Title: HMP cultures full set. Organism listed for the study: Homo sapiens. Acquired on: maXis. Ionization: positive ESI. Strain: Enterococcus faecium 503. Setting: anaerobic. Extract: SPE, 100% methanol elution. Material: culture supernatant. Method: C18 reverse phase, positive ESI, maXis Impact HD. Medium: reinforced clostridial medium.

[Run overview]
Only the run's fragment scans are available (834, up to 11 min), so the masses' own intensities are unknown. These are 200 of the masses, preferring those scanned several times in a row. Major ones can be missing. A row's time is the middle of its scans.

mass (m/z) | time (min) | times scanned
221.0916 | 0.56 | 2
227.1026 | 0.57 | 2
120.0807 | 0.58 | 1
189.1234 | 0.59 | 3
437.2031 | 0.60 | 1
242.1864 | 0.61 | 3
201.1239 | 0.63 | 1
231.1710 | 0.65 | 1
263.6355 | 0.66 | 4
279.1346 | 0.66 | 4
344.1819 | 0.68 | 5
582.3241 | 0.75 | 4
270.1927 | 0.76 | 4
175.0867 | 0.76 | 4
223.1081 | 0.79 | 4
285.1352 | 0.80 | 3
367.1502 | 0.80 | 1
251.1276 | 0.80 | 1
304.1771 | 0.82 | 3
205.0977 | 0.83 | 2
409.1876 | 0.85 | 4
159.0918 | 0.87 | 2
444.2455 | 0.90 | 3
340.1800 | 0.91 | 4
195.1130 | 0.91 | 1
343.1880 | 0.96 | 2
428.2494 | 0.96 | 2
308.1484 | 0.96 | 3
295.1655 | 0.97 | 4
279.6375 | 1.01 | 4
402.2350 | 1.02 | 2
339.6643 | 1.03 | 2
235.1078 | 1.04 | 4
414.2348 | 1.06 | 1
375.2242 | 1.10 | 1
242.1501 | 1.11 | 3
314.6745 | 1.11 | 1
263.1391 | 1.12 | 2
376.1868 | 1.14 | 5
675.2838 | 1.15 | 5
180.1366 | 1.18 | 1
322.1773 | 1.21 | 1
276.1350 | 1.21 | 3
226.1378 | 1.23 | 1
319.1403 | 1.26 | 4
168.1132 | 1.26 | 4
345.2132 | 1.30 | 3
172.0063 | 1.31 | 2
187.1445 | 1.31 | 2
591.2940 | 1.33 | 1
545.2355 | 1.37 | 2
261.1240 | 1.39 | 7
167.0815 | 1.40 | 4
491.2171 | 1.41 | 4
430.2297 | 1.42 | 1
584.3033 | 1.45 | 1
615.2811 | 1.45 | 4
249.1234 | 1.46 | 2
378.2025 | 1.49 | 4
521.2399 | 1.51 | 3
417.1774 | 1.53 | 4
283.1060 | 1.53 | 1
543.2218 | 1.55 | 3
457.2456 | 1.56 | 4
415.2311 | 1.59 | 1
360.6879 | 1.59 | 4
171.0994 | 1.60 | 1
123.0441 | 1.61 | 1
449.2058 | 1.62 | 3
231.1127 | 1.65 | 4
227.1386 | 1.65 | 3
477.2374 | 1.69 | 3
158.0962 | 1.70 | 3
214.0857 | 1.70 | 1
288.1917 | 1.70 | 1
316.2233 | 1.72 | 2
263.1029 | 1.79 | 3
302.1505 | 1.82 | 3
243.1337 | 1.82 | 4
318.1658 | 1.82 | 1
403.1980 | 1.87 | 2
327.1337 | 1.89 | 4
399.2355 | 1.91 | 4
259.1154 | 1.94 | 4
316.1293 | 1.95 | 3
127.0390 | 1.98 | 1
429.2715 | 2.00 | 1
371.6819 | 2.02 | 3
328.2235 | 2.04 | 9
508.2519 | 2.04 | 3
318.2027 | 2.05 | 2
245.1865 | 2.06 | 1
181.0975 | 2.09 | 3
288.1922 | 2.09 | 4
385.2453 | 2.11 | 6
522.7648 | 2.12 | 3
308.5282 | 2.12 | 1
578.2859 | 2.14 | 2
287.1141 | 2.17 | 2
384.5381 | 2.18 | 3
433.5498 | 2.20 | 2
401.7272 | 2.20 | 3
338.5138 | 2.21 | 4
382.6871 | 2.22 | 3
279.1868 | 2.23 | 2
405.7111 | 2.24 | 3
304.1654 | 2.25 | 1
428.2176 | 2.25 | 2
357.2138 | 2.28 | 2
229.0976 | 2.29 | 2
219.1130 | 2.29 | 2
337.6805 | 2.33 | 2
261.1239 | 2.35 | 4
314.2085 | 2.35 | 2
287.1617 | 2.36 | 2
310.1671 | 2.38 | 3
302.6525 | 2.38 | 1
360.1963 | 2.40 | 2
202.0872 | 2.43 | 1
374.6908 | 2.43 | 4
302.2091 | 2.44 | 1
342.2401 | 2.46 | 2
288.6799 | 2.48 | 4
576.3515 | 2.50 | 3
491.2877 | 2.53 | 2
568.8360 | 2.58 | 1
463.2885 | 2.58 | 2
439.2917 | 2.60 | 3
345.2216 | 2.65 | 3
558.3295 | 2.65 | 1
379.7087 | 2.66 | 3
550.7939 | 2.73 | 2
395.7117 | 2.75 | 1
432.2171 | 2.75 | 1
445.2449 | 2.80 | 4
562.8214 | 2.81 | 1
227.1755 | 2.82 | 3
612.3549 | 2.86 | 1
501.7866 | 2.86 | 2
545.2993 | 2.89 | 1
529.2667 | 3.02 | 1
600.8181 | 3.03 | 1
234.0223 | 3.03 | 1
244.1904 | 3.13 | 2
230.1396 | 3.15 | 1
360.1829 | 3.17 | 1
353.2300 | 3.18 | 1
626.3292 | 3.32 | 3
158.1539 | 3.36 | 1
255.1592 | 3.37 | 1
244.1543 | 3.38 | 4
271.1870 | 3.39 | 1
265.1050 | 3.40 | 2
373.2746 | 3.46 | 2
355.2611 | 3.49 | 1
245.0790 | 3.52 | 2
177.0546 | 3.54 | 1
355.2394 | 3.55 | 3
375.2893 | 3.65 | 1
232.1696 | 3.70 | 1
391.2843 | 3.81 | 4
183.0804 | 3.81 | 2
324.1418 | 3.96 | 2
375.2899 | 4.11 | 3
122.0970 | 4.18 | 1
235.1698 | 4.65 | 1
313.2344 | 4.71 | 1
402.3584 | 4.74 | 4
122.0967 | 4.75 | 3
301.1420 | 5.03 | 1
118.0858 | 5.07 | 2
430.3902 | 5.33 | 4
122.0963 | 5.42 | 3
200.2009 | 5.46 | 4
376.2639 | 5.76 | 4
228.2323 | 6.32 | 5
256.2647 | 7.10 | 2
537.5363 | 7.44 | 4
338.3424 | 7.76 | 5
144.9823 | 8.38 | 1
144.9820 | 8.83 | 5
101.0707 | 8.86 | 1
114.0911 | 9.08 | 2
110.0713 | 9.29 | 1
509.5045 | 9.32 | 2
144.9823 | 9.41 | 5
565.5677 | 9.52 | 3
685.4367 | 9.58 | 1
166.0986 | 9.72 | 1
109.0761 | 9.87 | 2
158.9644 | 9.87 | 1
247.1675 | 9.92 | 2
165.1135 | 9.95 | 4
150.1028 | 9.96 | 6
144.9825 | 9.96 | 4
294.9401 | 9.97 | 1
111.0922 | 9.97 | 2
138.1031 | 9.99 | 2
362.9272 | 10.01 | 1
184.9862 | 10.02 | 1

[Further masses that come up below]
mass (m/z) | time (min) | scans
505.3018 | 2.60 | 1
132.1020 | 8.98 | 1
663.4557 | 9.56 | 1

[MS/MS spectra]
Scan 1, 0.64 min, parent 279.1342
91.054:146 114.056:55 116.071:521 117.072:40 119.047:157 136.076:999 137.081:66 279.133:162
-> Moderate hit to tyrosyl-proline, NC(Cc1ccc(O)cc1)C(=O)N1CCCC1C(=O)O; C14H18N2O4 as [M+H]+. The formula is firmer than the structure. Class: Organic acids and derivatives / Carboxylic acids and derivatives.
Assigned peaks:
- m/z 279.133 C14H19N2O4+ (precursor)
- m/z 136.076 C8H10NO+
- m/z 116.071 C5H10NO2+
- m/z 91.054 C7H7+

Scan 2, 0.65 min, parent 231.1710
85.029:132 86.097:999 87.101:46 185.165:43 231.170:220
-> Tentatively H-Ile-Val-OH, CCC(C)C(N)C(=O)NC(C(=O)O)C(C)C or a related isomer (C11H22N2O3, [M+H]+). Likely class: Carboxylic acids and derivatives.
Assigned peaks:
- m/z 231.170 C11H23N2O3+ (precursor)
- m/z 185.165 C10H21N2O+ (CH2O2 lost)
- m/z 86.097 C5H12N+
- m/z 85.029 C4H5O2+
Chance of each structure for C11H22N2O3 [M+H]+:
- H-Ile-Val-OH, CCC(C)C(N)C(=O)NC(C(=O)O)C(C)C (50%)
- Leucylvaline, CC(C)CC(N)C(=O)NC(C(=O)O)C(C)C (6%)
- other (44%)

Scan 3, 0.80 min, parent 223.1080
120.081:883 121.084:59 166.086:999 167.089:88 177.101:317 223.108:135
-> [M+H]+ of Glycyl-L-phenylalanine (C11H14N2O3); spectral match. NCC(=O)NC(Cc1ccccc1)C(=O)O. (Carboxylic acids and derivatives).
Assigned peaks:
- m/z 223.108 C11H15N2O3+ (precursor)
- m/z 177.101 C10H13N2O+ (CH2O2 lost)
- m/z 166.086 C9H12NO2+ (*NC(Cc1ccccc1)C(=O)O)
- m/z 120.081 C8H10N+ phenylalanine immonium

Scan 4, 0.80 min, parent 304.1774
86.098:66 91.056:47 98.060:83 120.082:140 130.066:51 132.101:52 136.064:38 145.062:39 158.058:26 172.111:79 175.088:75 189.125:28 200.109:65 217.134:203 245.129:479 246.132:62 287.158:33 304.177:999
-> Likely N=C(N)NCCCC1NC(=O)C(Cc2ccccc2)NC1=O or a close isomer (C15H21N5O2, [M+H]+). Likely class: Carboxylic acids and derivatives.
Assigned peaks:
- m/z 304.177 C15H22N5O2+ (precursor)
- m/z 245.129 C14H17N2O2+ (CH5N3 lost)
- m/z 217.134 C13H17N2O+ (C2H5N3O lost)
- m/z 172.111 C12H14N+
- m/z 132.101 C6H14NO2+
- m/z 130.066 C9H8N+
- m/z 98.060 C5H8NO+

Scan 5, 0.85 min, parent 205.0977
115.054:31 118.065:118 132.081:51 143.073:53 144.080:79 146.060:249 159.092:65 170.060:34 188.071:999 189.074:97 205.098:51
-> [M+H]+ of Tryptophan (C11H12N2O2); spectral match. NC(Cc1c[nH]c2ccccc12)C(=O)O The spectrum does not separate it from O=C(O)CNCc1c[nH]c2ccccc12. Class: Organoheterocyclic compounds / Indoles and derivatives.
Assigned peaks:
- m/z 205.098 C11H13N2O2+ (precursor)
- m/z 188.071 C11H10NO2+ (NH3 lost)
- m/z 170.060 C11H8NO+ (H2O + NH3 lost)
- m/z 159.092 C10H11N2+ (CH2O2 lost)
- m/z 146.060 C9H8NO+ (C2H5NO lost)
- m/z 144.080 C10H10N+ (CH3NO2 lost)
- m/z 132.081 C9H10N+ (C2H3NO2 lost)
- m/z 118.065 C8H8N+ (C3H5NO2 lost)
- m/z 115.054 C9H7+ (C2H6N2O2 lost)

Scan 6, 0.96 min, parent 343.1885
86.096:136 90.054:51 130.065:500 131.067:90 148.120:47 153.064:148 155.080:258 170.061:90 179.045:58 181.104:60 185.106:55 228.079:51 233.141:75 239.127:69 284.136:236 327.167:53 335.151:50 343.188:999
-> Tentatively NC(N)=NCCCC1NC(=O)C(Cc2c[nH]c3ccccc23)NC1=O or a related isomer (C17H22N6O2, [M+H]+). Likely class: Indoles and derivatives. This scan alone may not settle the call.
Assigned peaks:
- m/z 343.188 C17H23N6O2+ (precursor)
- m/z 327.167 C17H21N5O2+•
- m/z 284.136 C14H16N6O+•
- m/z 239.127 C14H15N4+
- m/z 233.141 C14H19NO2+•
- m/z 185.106 C12H13N2+
- m/z 155.080 C7H11N2O2+
- m/z 130.065 C9H8N+
- m/z 90.054 C3H8NO2+
- m/z 86.096 C5H12N+

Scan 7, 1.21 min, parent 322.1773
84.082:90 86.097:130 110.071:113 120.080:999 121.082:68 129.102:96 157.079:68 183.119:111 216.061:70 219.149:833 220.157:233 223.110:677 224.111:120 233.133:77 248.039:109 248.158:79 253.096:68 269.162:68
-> Likely Val-Phe-Gly, CC(C)C(N)C(=O)NC(Cc1ccccc1)C(=O)NCC(=O)O or a close isomer (C16H23N3O4, [M+H]+). Likely class: Polypeptides.
Assigned peaks:
- m/z 223.110 C14H13N3+•
- m/z 220.157 C13H20N2O+•
- m/z 219.149 C13H19N2O+
- m/z 129.102 C6H13N2O+
- m/z 120.080 C8H10N+
- m/z 110.071 C5H8N3+
- m/z 86.097 C5H12N+
- m/z 84.082 C5H10N+

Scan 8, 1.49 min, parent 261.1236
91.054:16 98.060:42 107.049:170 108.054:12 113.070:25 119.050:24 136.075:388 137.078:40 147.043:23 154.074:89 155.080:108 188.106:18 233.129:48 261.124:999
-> Level 3: C14H16N2O3 | [M+H]+ | cyclo(tyrosyl-prolyl) or isomer | O=C1C(Cc2ccc(O)cc2)N=C(O)C2CCCN12. Class: Organic acids and derivatives / Carboxylic acids and derivatives.
Assigned peaks:
- m/z 261.124 C14H17N2O3+ (precursor)
- m/z 233.129 C13H17N2O2+ (CO lost)
- m/z 188.106 C12H14NO+ (C2H3NO2 lost)
- m/z 154.074 C7H10N2O2+•
- m/z 147.043 C9H7O2+
- m/z 136.075 C8H10NO+
- m/z 119.050 C8H7O+
- m/z 113.070 C5H9N2O+
- m/z 107.049 C7H7O+
- m/z 98.060 C5H8NO+
- m/z 91.054 C7H7+

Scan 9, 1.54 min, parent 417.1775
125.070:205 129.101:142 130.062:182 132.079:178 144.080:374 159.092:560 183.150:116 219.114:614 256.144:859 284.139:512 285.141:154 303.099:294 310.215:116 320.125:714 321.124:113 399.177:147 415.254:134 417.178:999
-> Tentatively O=C(O)CC(NC(=O)C(Cc1c[nH]c2ccccc12)NC(=O)C1CCCN1)C(=O)O or a related isomer (C20H24N4O6, [M+H]+).
Assigned peaks:
- m/z 417.178 C20H25N4O6+ (precursor)
- m/z 321.124 C19H17N2O3+
- m/z 284.139 C16H18N3O2+
- m/z 256.144 C15H18N3O+
- m/z 159.092 C10H11N2+
- m/z 144.080 C10H10N+
- m/z 132.079 C9H10N+
- m/z 129.101 C6H13N2O+
- m/z 125.070 C6H9N2O+

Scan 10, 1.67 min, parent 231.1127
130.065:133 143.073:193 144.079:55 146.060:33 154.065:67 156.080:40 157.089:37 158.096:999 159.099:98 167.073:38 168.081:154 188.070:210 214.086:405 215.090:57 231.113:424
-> Level 2: Tetrahydroharman-3-carboxylic acid | C13H14N2O2 | [M+H]+ | C(=O)(O)C1Cc2c([nH]c3ccccc23)C(C)N1 Regioisomers cannot be ruled out by MS2. Compound class: Alkaloids and derivatives > Harmala alkaloids.
Assigned peaks:
- m/z 231.113 C13H15N2O2+ (precursor)
- m/z 214.086 C13H12NO2+ (NH3 lost)
- m/z 188.070 C11H10NO2+ (C2H5N lost)
- m/z 168.081 C12H10N+ (CH5NO2 lost)
- m/z 158.096 C11H12N+ (C2H3NO2 lost)
- m/z 156.080 C11H10N+ (C2H5NO2 lost)
- m/z 154.065 C11H8N+ (C2H7NO2 lost)
- m/z 146.060 C9H8NO+ (C4H7NO lost)
- m/z 143.073 C10H9N+•
- m/z 130.065 C9H8N+ indolylmethyl (quinolinium)

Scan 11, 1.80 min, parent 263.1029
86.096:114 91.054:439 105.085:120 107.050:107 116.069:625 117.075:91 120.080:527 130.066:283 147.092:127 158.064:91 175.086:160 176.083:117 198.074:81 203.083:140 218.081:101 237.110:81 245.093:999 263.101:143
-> Tentatively O=C(O)CC1NC(=O)C(Cc2ccccc2)NC1=O or a related isomer (C13H14N2O4, [M+H]+). Likely class: Carboxylic acids and derivatives.
Assigned peaks:
- m/z 263.101 C13H15N2O4+ (precursor)
- m/z 245.093 C13H13N2O3+ (H2O lost)
- m/z 218.081 C12H12NO3+ (CH3NO lost)
- m/z 176.083 C11H12O2+•
- m/z 175.086 C10H11N2O+ (C3H4O3 lost)
- m/z 147.092 C9H11N2+
- m/z 120.080 C8H10N+
- m/z 107.050 C7H7O+
- m/z 91.054 C7H7+

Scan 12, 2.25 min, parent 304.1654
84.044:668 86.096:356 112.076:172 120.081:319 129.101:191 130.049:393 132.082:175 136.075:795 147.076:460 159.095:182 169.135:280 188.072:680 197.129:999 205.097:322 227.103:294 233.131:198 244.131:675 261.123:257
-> Tentatively Val-trp, CC(C)C(N)C(=O)NC(Cc1c[nH]c2ccccc12)C(=O)O or a related isomer (C16H21N3O3, [M+H]+). Likely class: Carboxylic acids and derivatives.
Assigned peaks:
- m/z 261.123 C14H17N2O3+ (C2H5N lost)
- m/z 205.097 C11H13N2O2+ (C5H9NO lost)
- m/z 197.129 C10H17N2O2+
- m/z 147.076 C5H11N2O3+
- m/z 136.075 C8H10NO+
- m/z 132.082 C9H10N+
- m/z 130.049 C5H8NO3+
- m/z 129.101 C6H13N2O+
- m/z 120.081 C8H10N+
- m/z 112.076 C6H10NO+
- m/z 86.096 C5H12N+
- m/z 84.044 C4H6NO+
Chance of each structure for C16H21N3O3 [M+H]+:
- Val-trp, CC(C)C(N)C(=O)NC(Cc1c[nH]c2ccccc12)C(=O)O (19%)
- tryptophylvaline, CC(C)C(NC(=O)C(N)Cc1c[nH]c2ccccc12)C(=O)O (17%)
- other (64%)

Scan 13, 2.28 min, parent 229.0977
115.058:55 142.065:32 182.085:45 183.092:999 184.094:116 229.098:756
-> [M+H]+ of C13H12N2O2, probably CC1=NC(C(=O)O)Cc2c1[nH]c1ccccc21.
Assigned peaks:
- m/z 229.098 C13H13N2O2+ (precursor)
- m/z 183.092 C12H11N2+ (CH2O2 lost)
Chance of each structure for C13H12N2O2 [M+H]+:
- CC1=NC(C(=O)O)Cc2c1[nH]c1ccccc21 (72%)
- other (28%)

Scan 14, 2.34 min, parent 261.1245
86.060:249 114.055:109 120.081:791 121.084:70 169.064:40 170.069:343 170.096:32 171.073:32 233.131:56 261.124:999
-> Level 3: C14H16N2O3 | [M+H]+ | cyclo(Phe-4-Hyp) or isomer | O=C1NC(Cc2ccccc2)C(=O)N2CC(O)CC12. Belongs to Organic acids and derivatives / Carboxylic acids and derivatives.
Assigned peaks:
- m/z 261.124 C14H17N2O3+ (precursor)
- m/z 170.069 C7H10N2O3+•
- m/z 120.081 C8H10N+
- m/z 114.055 C5H8NO2+

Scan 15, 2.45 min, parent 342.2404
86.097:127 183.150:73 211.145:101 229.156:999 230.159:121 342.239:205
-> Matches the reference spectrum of diprotin A. Formula C17H31N3O4, ion [M+H]+, structure CCC(C)C(N)C(=O)N1CCCC1C(=O)NC(C(=O)O)C(C)CC. Regioisomers cannot be ruled out by MS2. (Carboxylic acids and derivatives).
Assigned peaks:
- m/z 342.239 C17H32N3O4+ (precursor)
- m/z 229.156 C11H21N2O3+
- m/z 211.145 C11H19N2O2+
- m/z 86.097 C5H12N+

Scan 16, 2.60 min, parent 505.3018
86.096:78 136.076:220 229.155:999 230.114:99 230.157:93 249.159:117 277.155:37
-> Tentatively CCC(C)C(NC(=O)C1CCCN1C(=O)C(NC(=O)C(N)Cc1ccc(O)cc1)C(C)CC)C(=O)O or a related isomer (C26H40N4O6, [M+H]+). Likely class: Polypeptides.
Assigned peaks:
- m/z 249.159 C14H21N2O2+
- m/z 229.155 C11H21N2O3+
- m/z 136.076 C8H10NO+
- m/z 86.096 C5H12N+
Chance of each structure for C26H40N4O6 [M+H]+:
- CCC(C)C(NC(=O)C1CCCN1C(=O)C(NC(=O)C(N)Cc1ccc(O)cc1)C(C)CC)C(=O)O (38%)
- CCC(C)C(NC(=O)C1CCCN1C(=O)C(CC(C)C)NC(=O)C(N)Cc1ccc(O)cc1)C(=O)O (in silico) (3%)
- CCC(C)C(NC(=O)C(N)Cc1ccc(O)cc1)C(=O)N1CCCC1C(=O)NC(CC(C)C)C(=O)O (in silico) (3%)
- other (56%)

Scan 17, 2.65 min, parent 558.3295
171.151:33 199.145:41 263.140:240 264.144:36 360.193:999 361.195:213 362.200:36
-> Likely CC(C)C(N)C(=O)NC(C(=O)N1CCCC1C(=O)N1CCCC1C(=O)NC(Cc1ccccc1)C(=O)O)C(C)C or a close isomer (C29H43N5O6, [M+H]+). Likely class: Polypeptides.
Assigned peaks:
- m/z 360.193 C19H26N3O4+
- m/z 263.140 C14H19N2O3+
- m/z 199.145 C10H19N2O2+

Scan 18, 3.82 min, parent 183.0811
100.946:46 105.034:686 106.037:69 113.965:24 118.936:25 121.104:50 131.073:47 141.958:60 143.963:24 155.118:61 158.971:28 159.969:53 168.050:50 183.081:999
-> [M+H]+ of C13H10O, probably Benzophenone, O=C(c1ccccc1)c1ccccc1. Likely class: Benzene and substituted derivatives. This scan alone may not settle the call.
Assigned peaks:
- m/z 183.081 C13H11O+ (precursor)
- m/z 105.034 C7H5O+ benzoyl
Chance of each structure for C13H10O [M+H]+:
- Benzophenone, O=C(c1ccccc1)c1ccccc1 (87%)
- other (13%)

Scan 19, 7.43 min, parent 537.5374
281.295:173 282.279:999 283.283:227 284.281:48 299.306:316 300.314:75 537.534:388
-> Tentatively N-[2-(hexadecanoylamino)ethyl]hexadecanamide, CCCCCCCCCCCCCCCC(=O)NCCNC(=O)CCCCCCCCCCCCCCC or a related isomer (C34H68N2O2, [M+H]+). Likely class: Fatty Acyls.
Assigned peaks:
- m/z 537.534 C34H69N2O2+ (precursor)
- m/z 299.306 C18H39N2O+
- m/z 282.279 C18H36NO+
- m/z 281.295 C18H37N2+

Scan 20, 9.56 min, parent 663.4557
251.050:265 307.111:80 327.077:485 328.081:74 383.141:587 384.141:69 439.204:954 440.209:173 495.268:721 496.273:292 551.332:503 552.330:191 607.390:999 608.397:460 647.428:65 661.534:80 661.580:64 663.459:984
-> Formula C42H63O4P, ion [M+H]+. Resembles Tris(2,4-di-tert-butylphenyl)phosphate (C(C)(C)(C)c1ccc(OP(=O)(Oc2ccc(C(C)(C)C)cc2C(C)(C)C)Oc2ccc(C(C)(C)C)cc2C(C)(C)C)c(C(C)(C)C)c1) but not peak for peak; possibly an isomer. Compound class: Organic phosphoric acids and derivatives.
Assigned peaks:
- m/z 663.459 C42H64O4P+ (precursor)
- m/z 608.397 C38H57O4P+•
- m/z 607.390 C38H56O4P+ (C4H8 lost)
- m/z 495.268 C30H40O4P+
- m/z 439.204 C26H32O4P+
- m/z 383.141 C22H24O4P+
- m/z 327.077 C18H16O4P+

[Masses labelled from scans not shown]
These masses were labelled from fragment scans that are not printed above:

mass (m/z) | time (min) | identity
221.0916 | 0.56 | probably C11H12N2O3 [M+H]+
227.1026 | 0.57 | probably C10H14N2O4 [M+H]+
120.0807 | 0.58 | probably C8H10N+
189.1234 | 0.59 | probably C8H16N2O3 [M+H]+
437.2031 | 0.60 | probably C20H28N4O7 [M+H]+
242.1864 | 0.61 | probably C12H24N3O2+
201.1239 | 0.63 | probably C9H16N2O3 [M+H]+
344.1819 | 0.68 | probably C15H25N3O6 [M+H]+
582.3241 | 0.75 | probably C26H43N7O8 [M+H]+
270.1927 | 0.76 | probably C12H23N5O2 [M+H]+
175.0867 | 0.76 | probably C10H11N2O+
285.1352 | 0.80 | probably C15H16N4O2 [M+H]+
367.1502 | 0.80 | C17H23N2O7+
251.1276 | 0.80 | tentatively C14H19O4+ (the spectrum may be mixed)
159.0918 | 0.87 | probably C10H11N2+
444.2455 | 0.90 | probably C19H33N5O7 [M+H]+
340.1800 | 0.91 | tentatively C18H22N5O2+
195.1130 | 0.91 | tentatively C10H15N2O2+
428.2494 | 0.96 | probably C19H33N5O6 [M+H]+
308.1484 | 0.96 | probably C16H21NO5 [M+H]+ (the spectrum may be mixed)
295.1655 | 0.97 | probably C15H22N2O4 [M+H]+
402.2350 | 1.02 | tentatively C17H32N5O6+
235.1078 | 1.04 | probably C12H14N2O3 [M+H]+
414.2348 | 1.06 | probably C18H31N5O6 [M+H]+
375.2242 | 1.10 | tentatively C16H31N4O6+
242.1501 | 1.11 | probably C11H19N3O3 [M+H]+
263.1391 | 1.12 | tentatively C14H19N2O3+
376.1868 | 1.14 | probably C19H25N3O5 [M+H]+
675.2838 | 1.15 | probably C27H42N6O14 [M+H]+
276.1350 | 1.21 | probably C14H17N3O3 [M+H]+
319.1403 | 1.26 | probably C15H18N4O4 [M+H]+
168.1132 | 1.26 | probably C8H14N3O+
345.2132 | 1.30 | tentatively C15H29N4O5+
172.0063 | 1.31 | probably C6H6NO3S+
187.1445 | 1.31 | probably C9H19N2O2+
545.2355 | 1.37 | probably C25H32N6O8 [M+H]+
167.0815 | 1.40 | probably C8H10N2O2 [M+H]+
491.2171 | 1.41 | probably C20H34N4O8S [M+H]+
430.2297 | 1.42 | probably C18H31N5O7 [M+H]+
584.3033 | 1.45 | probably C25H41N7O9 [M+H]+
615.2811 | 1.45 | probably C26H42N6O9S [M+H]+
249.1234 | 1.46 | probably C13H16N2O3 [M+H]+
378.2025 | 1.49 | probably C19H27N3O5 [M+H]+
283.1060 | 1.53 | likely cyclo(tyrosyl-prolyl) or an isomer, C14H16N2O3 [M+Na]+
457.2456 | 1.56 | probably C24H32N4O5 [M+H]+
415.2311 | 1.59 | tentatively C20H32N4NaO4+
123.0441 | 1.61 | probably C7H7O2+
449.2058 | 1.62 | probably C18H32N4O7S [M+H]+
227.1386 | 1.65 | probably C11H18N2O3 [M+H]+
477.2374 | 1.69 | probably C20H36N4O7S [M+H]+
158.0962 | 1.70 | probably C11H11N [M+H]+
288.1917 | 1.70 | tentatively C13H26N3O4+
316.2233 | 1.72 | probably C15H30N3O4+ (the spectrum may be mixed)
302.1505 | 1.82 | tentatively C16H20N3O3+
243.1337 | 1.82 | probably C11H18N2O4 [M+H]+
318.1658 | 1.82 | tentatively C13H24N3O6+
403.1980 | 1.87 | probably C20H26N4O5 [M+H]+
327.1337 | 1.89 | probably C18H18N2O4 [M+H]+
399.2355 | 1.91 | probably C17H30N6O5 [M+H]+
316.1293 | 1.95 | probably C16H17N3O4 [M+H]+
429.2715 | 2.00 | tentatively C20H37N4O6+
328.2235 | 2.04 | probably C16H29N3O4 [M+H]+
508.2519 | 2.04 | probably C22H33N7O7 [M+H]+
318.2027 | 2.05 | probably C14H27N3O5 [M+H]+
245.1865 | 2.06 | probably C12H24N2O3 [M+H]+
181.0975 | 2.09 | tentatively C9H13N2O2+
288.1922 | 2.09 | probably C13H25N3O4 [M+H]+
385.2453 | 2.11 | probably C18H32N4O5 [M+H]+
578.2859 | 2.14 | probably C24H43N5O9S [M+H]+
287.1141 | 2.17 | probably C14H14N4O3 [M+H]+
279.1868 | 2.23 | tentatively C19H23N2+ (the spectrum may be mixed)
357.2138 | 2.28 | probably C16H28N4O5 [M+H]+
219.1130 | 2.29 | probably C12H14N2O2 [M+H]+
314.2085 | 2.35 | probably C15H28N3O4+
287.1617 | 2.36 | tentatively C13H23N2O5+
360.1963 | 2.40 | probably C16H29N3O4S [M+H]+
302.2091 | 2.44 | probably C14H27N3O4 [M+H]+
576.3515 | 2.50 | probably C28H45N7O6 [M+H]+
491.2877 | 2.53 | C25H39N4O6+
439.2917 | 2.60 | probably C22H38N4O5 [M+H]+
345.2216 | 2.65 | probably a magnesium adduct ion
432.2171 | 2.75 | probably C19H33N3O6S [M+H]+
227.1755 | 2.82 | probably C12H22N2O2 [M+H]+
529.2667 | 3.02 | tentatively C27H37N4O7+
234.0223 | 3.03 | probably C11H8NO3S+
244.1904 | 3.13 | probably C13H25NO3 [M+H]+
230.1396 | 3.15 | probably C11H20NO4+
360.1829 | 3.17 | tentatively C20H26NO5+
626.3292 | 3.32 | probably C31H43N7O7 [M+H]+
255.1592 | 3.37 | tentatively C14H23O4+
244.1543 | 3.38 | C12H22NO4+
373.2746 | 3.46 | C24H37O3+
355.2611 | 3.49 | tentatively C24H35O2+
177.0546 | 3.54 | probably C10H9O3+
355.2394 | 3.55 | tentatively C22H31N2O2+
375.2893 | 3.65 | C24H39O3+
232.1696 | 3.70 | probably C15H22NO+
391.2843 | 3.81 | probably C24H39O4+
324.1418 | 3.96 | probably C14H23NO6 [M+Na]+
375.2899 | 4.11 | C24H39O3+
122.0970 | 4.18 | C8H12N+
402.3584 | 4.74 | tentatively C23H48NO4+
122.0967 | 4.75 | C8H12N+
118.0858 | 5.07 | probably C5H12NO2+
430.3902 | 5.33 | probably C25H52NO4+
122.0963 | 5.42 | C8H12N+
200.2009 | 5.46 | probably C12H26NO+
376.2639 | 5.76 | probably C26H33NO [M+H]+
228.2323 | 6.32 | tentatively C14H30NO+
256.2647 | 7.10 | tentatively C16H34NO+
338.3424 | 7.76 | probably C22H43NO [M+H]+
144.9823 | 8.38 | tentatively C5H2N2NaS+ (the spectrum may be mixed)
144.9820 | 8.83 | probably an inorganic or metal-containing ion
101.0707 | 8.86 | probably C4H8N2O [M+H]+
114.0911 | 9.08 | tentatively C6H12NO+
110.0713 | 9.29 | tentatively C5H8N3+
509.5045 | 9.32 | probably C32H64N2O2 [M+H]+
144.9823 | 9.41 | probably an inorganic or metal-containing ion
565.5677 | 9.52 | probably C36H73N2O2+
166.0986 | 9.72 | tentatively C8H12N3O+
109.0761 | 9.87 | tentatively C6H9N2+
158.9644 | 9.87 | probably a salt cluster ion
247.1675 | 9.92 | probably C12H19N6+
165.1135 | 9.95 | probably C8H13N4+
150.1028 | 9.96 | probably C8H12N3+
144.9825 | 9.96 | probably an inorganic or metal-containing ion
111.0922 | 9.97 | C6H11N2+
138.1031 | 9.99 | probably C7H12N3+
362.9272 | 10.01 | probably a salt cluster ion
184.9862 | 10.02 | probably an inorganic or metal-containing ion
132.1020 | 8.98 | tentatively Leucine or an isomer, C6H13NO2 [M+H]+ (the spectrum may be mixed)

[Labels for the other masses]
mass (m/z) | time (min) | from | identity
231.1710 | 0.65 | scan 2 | tentatively H-Ile-Val-OH or an isomer, C11H22N2O3 [M+H]+
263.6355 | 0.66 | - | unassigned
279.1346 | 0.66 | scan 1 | tentatively tyrosyl-proline or an isomer, C14H18N2O4 [M+H]+
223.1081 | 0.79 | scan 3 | putatively Glycyl-L-phenylalanine, C11H14N2O3 [M+H]+
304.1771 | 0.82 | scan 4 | likely N=C(N)NCCCC1NC(=O)C(Cc2ccccc2)NC1=O or an isomer, C15H21N5O2 [M+H]+
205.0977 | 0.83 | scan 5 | putatively Tryptophan or an isomer, C11H12N2O2 [M+H]+
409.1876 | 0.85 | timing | probably [2M+H]+ of the molecule that gives 205.0977 (putatively Tryptophan or an isomer)
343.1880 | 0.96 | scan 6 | tentatively NC(N)=NCCCC1NC(=O)C(Cc2c[nH]c3ccccc23)NC1=O or an isomer, C17H22N6O2 [M+H]+
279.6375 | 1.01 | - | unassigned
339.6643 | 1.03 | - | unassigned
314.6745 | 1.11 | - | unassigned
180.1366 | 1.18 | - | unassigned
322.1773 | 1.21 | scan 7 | likely Val-Phe-Gly or an isomer, C16H23N3O4 [M+H]+
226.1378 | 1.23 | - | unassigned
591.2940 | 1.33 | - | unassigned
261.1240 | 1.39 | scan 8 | tentatively cyclo(tyrosyl-prolyl) or an isomer, C14H16N2O3 [M+H]+
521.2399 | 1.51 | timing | probably [2M+H]+ of the molecule that gives 283.1060 (likely cyclo(tyrosyl-prolyl) or an isomer)
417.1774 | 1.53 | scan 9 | tentatively O=C(O)CC(NC(=O)C(Cc1c[nH]c2ccccc12)NC(=O)C1CCCN1)C(=O)O or an isomer, C20H24N4O6 [M+H]+
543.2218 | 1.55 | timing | probably [2M+Na]+ of the molecule that gives 283.1060 (likely cyclo(tyrosyl-prolyl) or an isomer)
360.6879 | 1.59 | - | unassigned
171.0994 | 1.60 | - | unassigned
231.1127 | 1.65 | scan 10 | putatively Tetrahydroharman-3-carboxylic acid, C13H14N2O2 [M+H]+
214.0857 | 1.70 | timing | probably [M+H-NH3]+ of the molecule that gives 231.1127 (putatively Tetrahydroharman-3-carboxylic acid)
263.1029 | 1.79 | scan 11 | tentatively O=C(O)CC1NC(=O)C(Cc2ccccc2)NC1=O or an isomer, C13H14N2O4 [M+H]+
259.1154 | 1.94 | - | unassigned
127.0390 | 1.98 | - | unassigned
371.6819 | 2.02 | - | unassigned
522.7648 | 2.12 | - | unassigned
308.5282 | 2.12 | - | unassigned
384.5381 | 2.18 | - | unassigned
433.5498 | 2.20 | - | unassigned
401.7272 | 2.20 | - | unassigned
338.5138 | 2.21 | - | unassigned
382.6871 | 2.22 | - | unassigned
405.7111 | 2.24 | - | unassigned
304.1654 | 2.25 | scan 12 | tentatively Val-trp or an isomer, C16H21N3O3 [M+H]+
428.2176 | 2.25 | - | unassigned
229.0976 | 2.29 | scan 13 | likely CC1=NC(C(=O)O)Cc2c1[nH]c1ccccc21, C13H12N2O2 [M+H]+
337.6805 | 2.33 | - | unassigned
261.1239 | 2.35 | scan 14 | tentatively cyclo(Phe-4-Hyp) or an isomer, C14H16N2O3 [M+H]+
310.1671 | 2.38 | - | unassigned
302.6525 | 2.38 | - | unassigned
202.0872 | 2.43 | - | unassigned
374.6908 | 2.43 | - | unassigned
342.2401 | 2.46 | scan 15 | putatively diprotin A or an isomer, C17H31N3O4 [M+H]+
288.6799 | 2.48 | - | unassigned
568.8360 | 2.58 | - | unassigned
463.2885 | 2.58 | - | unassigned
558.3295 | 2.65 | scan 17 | likely CC(C)C(N)C(=O)NC(C(=O)N1CCCC1C(=O)N1CCCC1C(=O)NC(Cc1ccccc1)C(=O)O)C(C)C or an isomer, C29H43N5O6 [M+H]+
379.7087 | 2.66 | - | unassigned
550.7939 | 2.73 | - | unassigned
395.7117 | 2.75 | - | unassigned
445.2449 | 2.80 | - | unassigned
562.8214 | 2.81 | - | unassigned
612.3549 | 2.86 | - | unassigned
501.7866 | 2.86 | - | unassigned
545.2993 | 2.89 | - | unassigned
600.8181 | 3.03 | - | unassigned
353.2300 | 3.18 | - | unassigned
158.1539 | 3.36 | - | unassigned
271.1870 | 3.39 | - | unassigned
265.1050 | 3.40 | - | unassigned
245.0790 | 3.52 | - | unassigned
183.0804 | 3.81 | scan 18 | likely Benzophenone, C13H10O [M+H]+, usually a lab contaminant
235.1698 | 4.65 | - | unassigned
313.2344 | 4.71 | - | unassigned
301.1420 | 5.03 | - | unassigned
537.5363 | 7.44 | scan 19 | tentatively N-[2-(hexadecanoylamino)ethyl]hexadecanamide or an isomer, C34H68N2O2 [M+H]+, usually a lab contaminant
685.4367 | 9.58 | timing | probably [M+Na]+ of the molecule that gives 663.4557 (tentatively Tris(2,4-di-tert-butylphenyl)phosphate or an isomer), usually a lab contaminant
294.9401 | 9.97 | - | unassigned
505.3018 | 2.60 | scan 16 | tentatively CCC(C)C(NC(=O)C1CCCN1C(=O)C(NC(=O)C(N)Cc1ccc(O)cc1)C(C)CC)C(=O)O or an isomer, C26H40N4O6 [M+H]+
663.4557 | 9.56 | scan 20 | tentatively Tris(2,4-di-tert-butylphenyl)phosphate or an isomer, C42H63O4P [M+H]+, usually a lab contaminant

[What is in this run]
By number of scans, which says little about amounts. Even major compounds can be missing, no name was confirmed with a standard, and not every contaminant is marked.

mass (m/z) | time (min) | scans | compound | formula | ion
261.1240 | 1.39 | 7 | tentatively cyclo(tyrosyl-prolyl) or an isomer | C14H16N2O3 | [M+H]+
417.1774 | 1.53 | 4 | tentatively O=C(O)CC(NC(=O)C(Cc1c[nH]c2ccccc12)NC(=O)C1CCCN1)C(=O)O or an isomer | C20H24N4O6 | [M+H]+
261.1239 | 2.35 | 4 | tentatively cyclo(Phe-4-Hyp) or an isomer | C14H16N2O3 | [M+H]+
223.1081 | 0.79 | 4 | putatively Glycyl-L-phenylalanine | C11H14N2O3 | [M+H]+
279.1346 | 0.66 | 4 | tentatively tyrosyl-proline or an isomer | C14H18N2O4 | [M+H]+
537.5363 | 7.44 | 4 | tentatively N-[2-(hexadecanoylamino)ethyl]hexadecanamide or an isomer, usually a lab contaminant | C34H68N2O2 | [M+H]+
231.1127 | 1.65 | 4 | putatively Tetrahydroharman-3-carboxylic acid | C13H14N2O2 | [M+H]+
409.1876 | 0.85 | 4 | putatively Tryptophan or an isomer | C11H12N2O2 | probably [2M+H]+
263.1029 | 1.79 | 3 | tentatively O=C(O)CC1NC(=O)C(Cc2ccccc2)NC1=O or an isomer | C13H14N2O4 | [M+H]+
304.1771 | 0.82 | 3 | likely N=C(N)NCCCC1NC(=O)C(Cc2ccccc2)NC1=O or an isomer | C15H21N5O2 | [M+H]+
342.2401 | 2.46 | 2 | putatively diprotin A or an isomer | C17H31N3O4 | [M+H]+
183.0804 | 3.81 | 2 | likely Benzophenone, usually a lab contaminant | C13H10O | [M+H]+
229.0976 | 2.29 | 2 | likely CC1=NC(C(=O)O)Cc2c1[nH]c1ccccc21 | C13H12N2O2 | [M+H]+
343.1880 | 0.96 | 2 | tentatively NC(N)=NCCCC1NC(=O)C(Cc2c[nH]c3ccccc23)NC1=O or an isomer | C17H22N6O2 | [M+H]+
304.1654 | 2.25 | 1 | tentatively Val-trp or an isomer | C16H21N3O3 | [M+H]+
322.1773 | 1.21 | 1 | likely Val-Phe-Gly or an isomer | C16H23N3O4 | [M+H]+
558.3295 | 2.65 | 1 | likely CC(C)C(N)C(=O)NC(C(=O)N1CCCC1C(=O)N1CCCC1C(=O)NC(Cc1ccccc1)C(=O)O)C(C)C or an isomer | C29H43N5O6 | [M+H]+
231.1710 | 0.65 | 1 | tentatively H-Ile-Val-OH or an isomer | C11H22N2O3 | [M+H]+
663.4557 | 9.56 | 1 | tentatively Tris(2,4-di-tert-butylphenyl)phosphate or an isomer, usually a lab contaminant | C42H63O4P | [M+H]+
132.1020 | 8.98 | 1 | tentatively Leucine or an isomer (the spectrum may be mixed) | C6H13NO2 | [M+H]+
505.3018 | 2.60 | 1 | tentatively CCC(C)C(NC(=O)C1CCCN1C(=O)C(NC(=O)C(N)Cc1ccc(O)cc1)C(C)CC)C(=O)O or an isomer | C26H40N4O6 | [M+H]+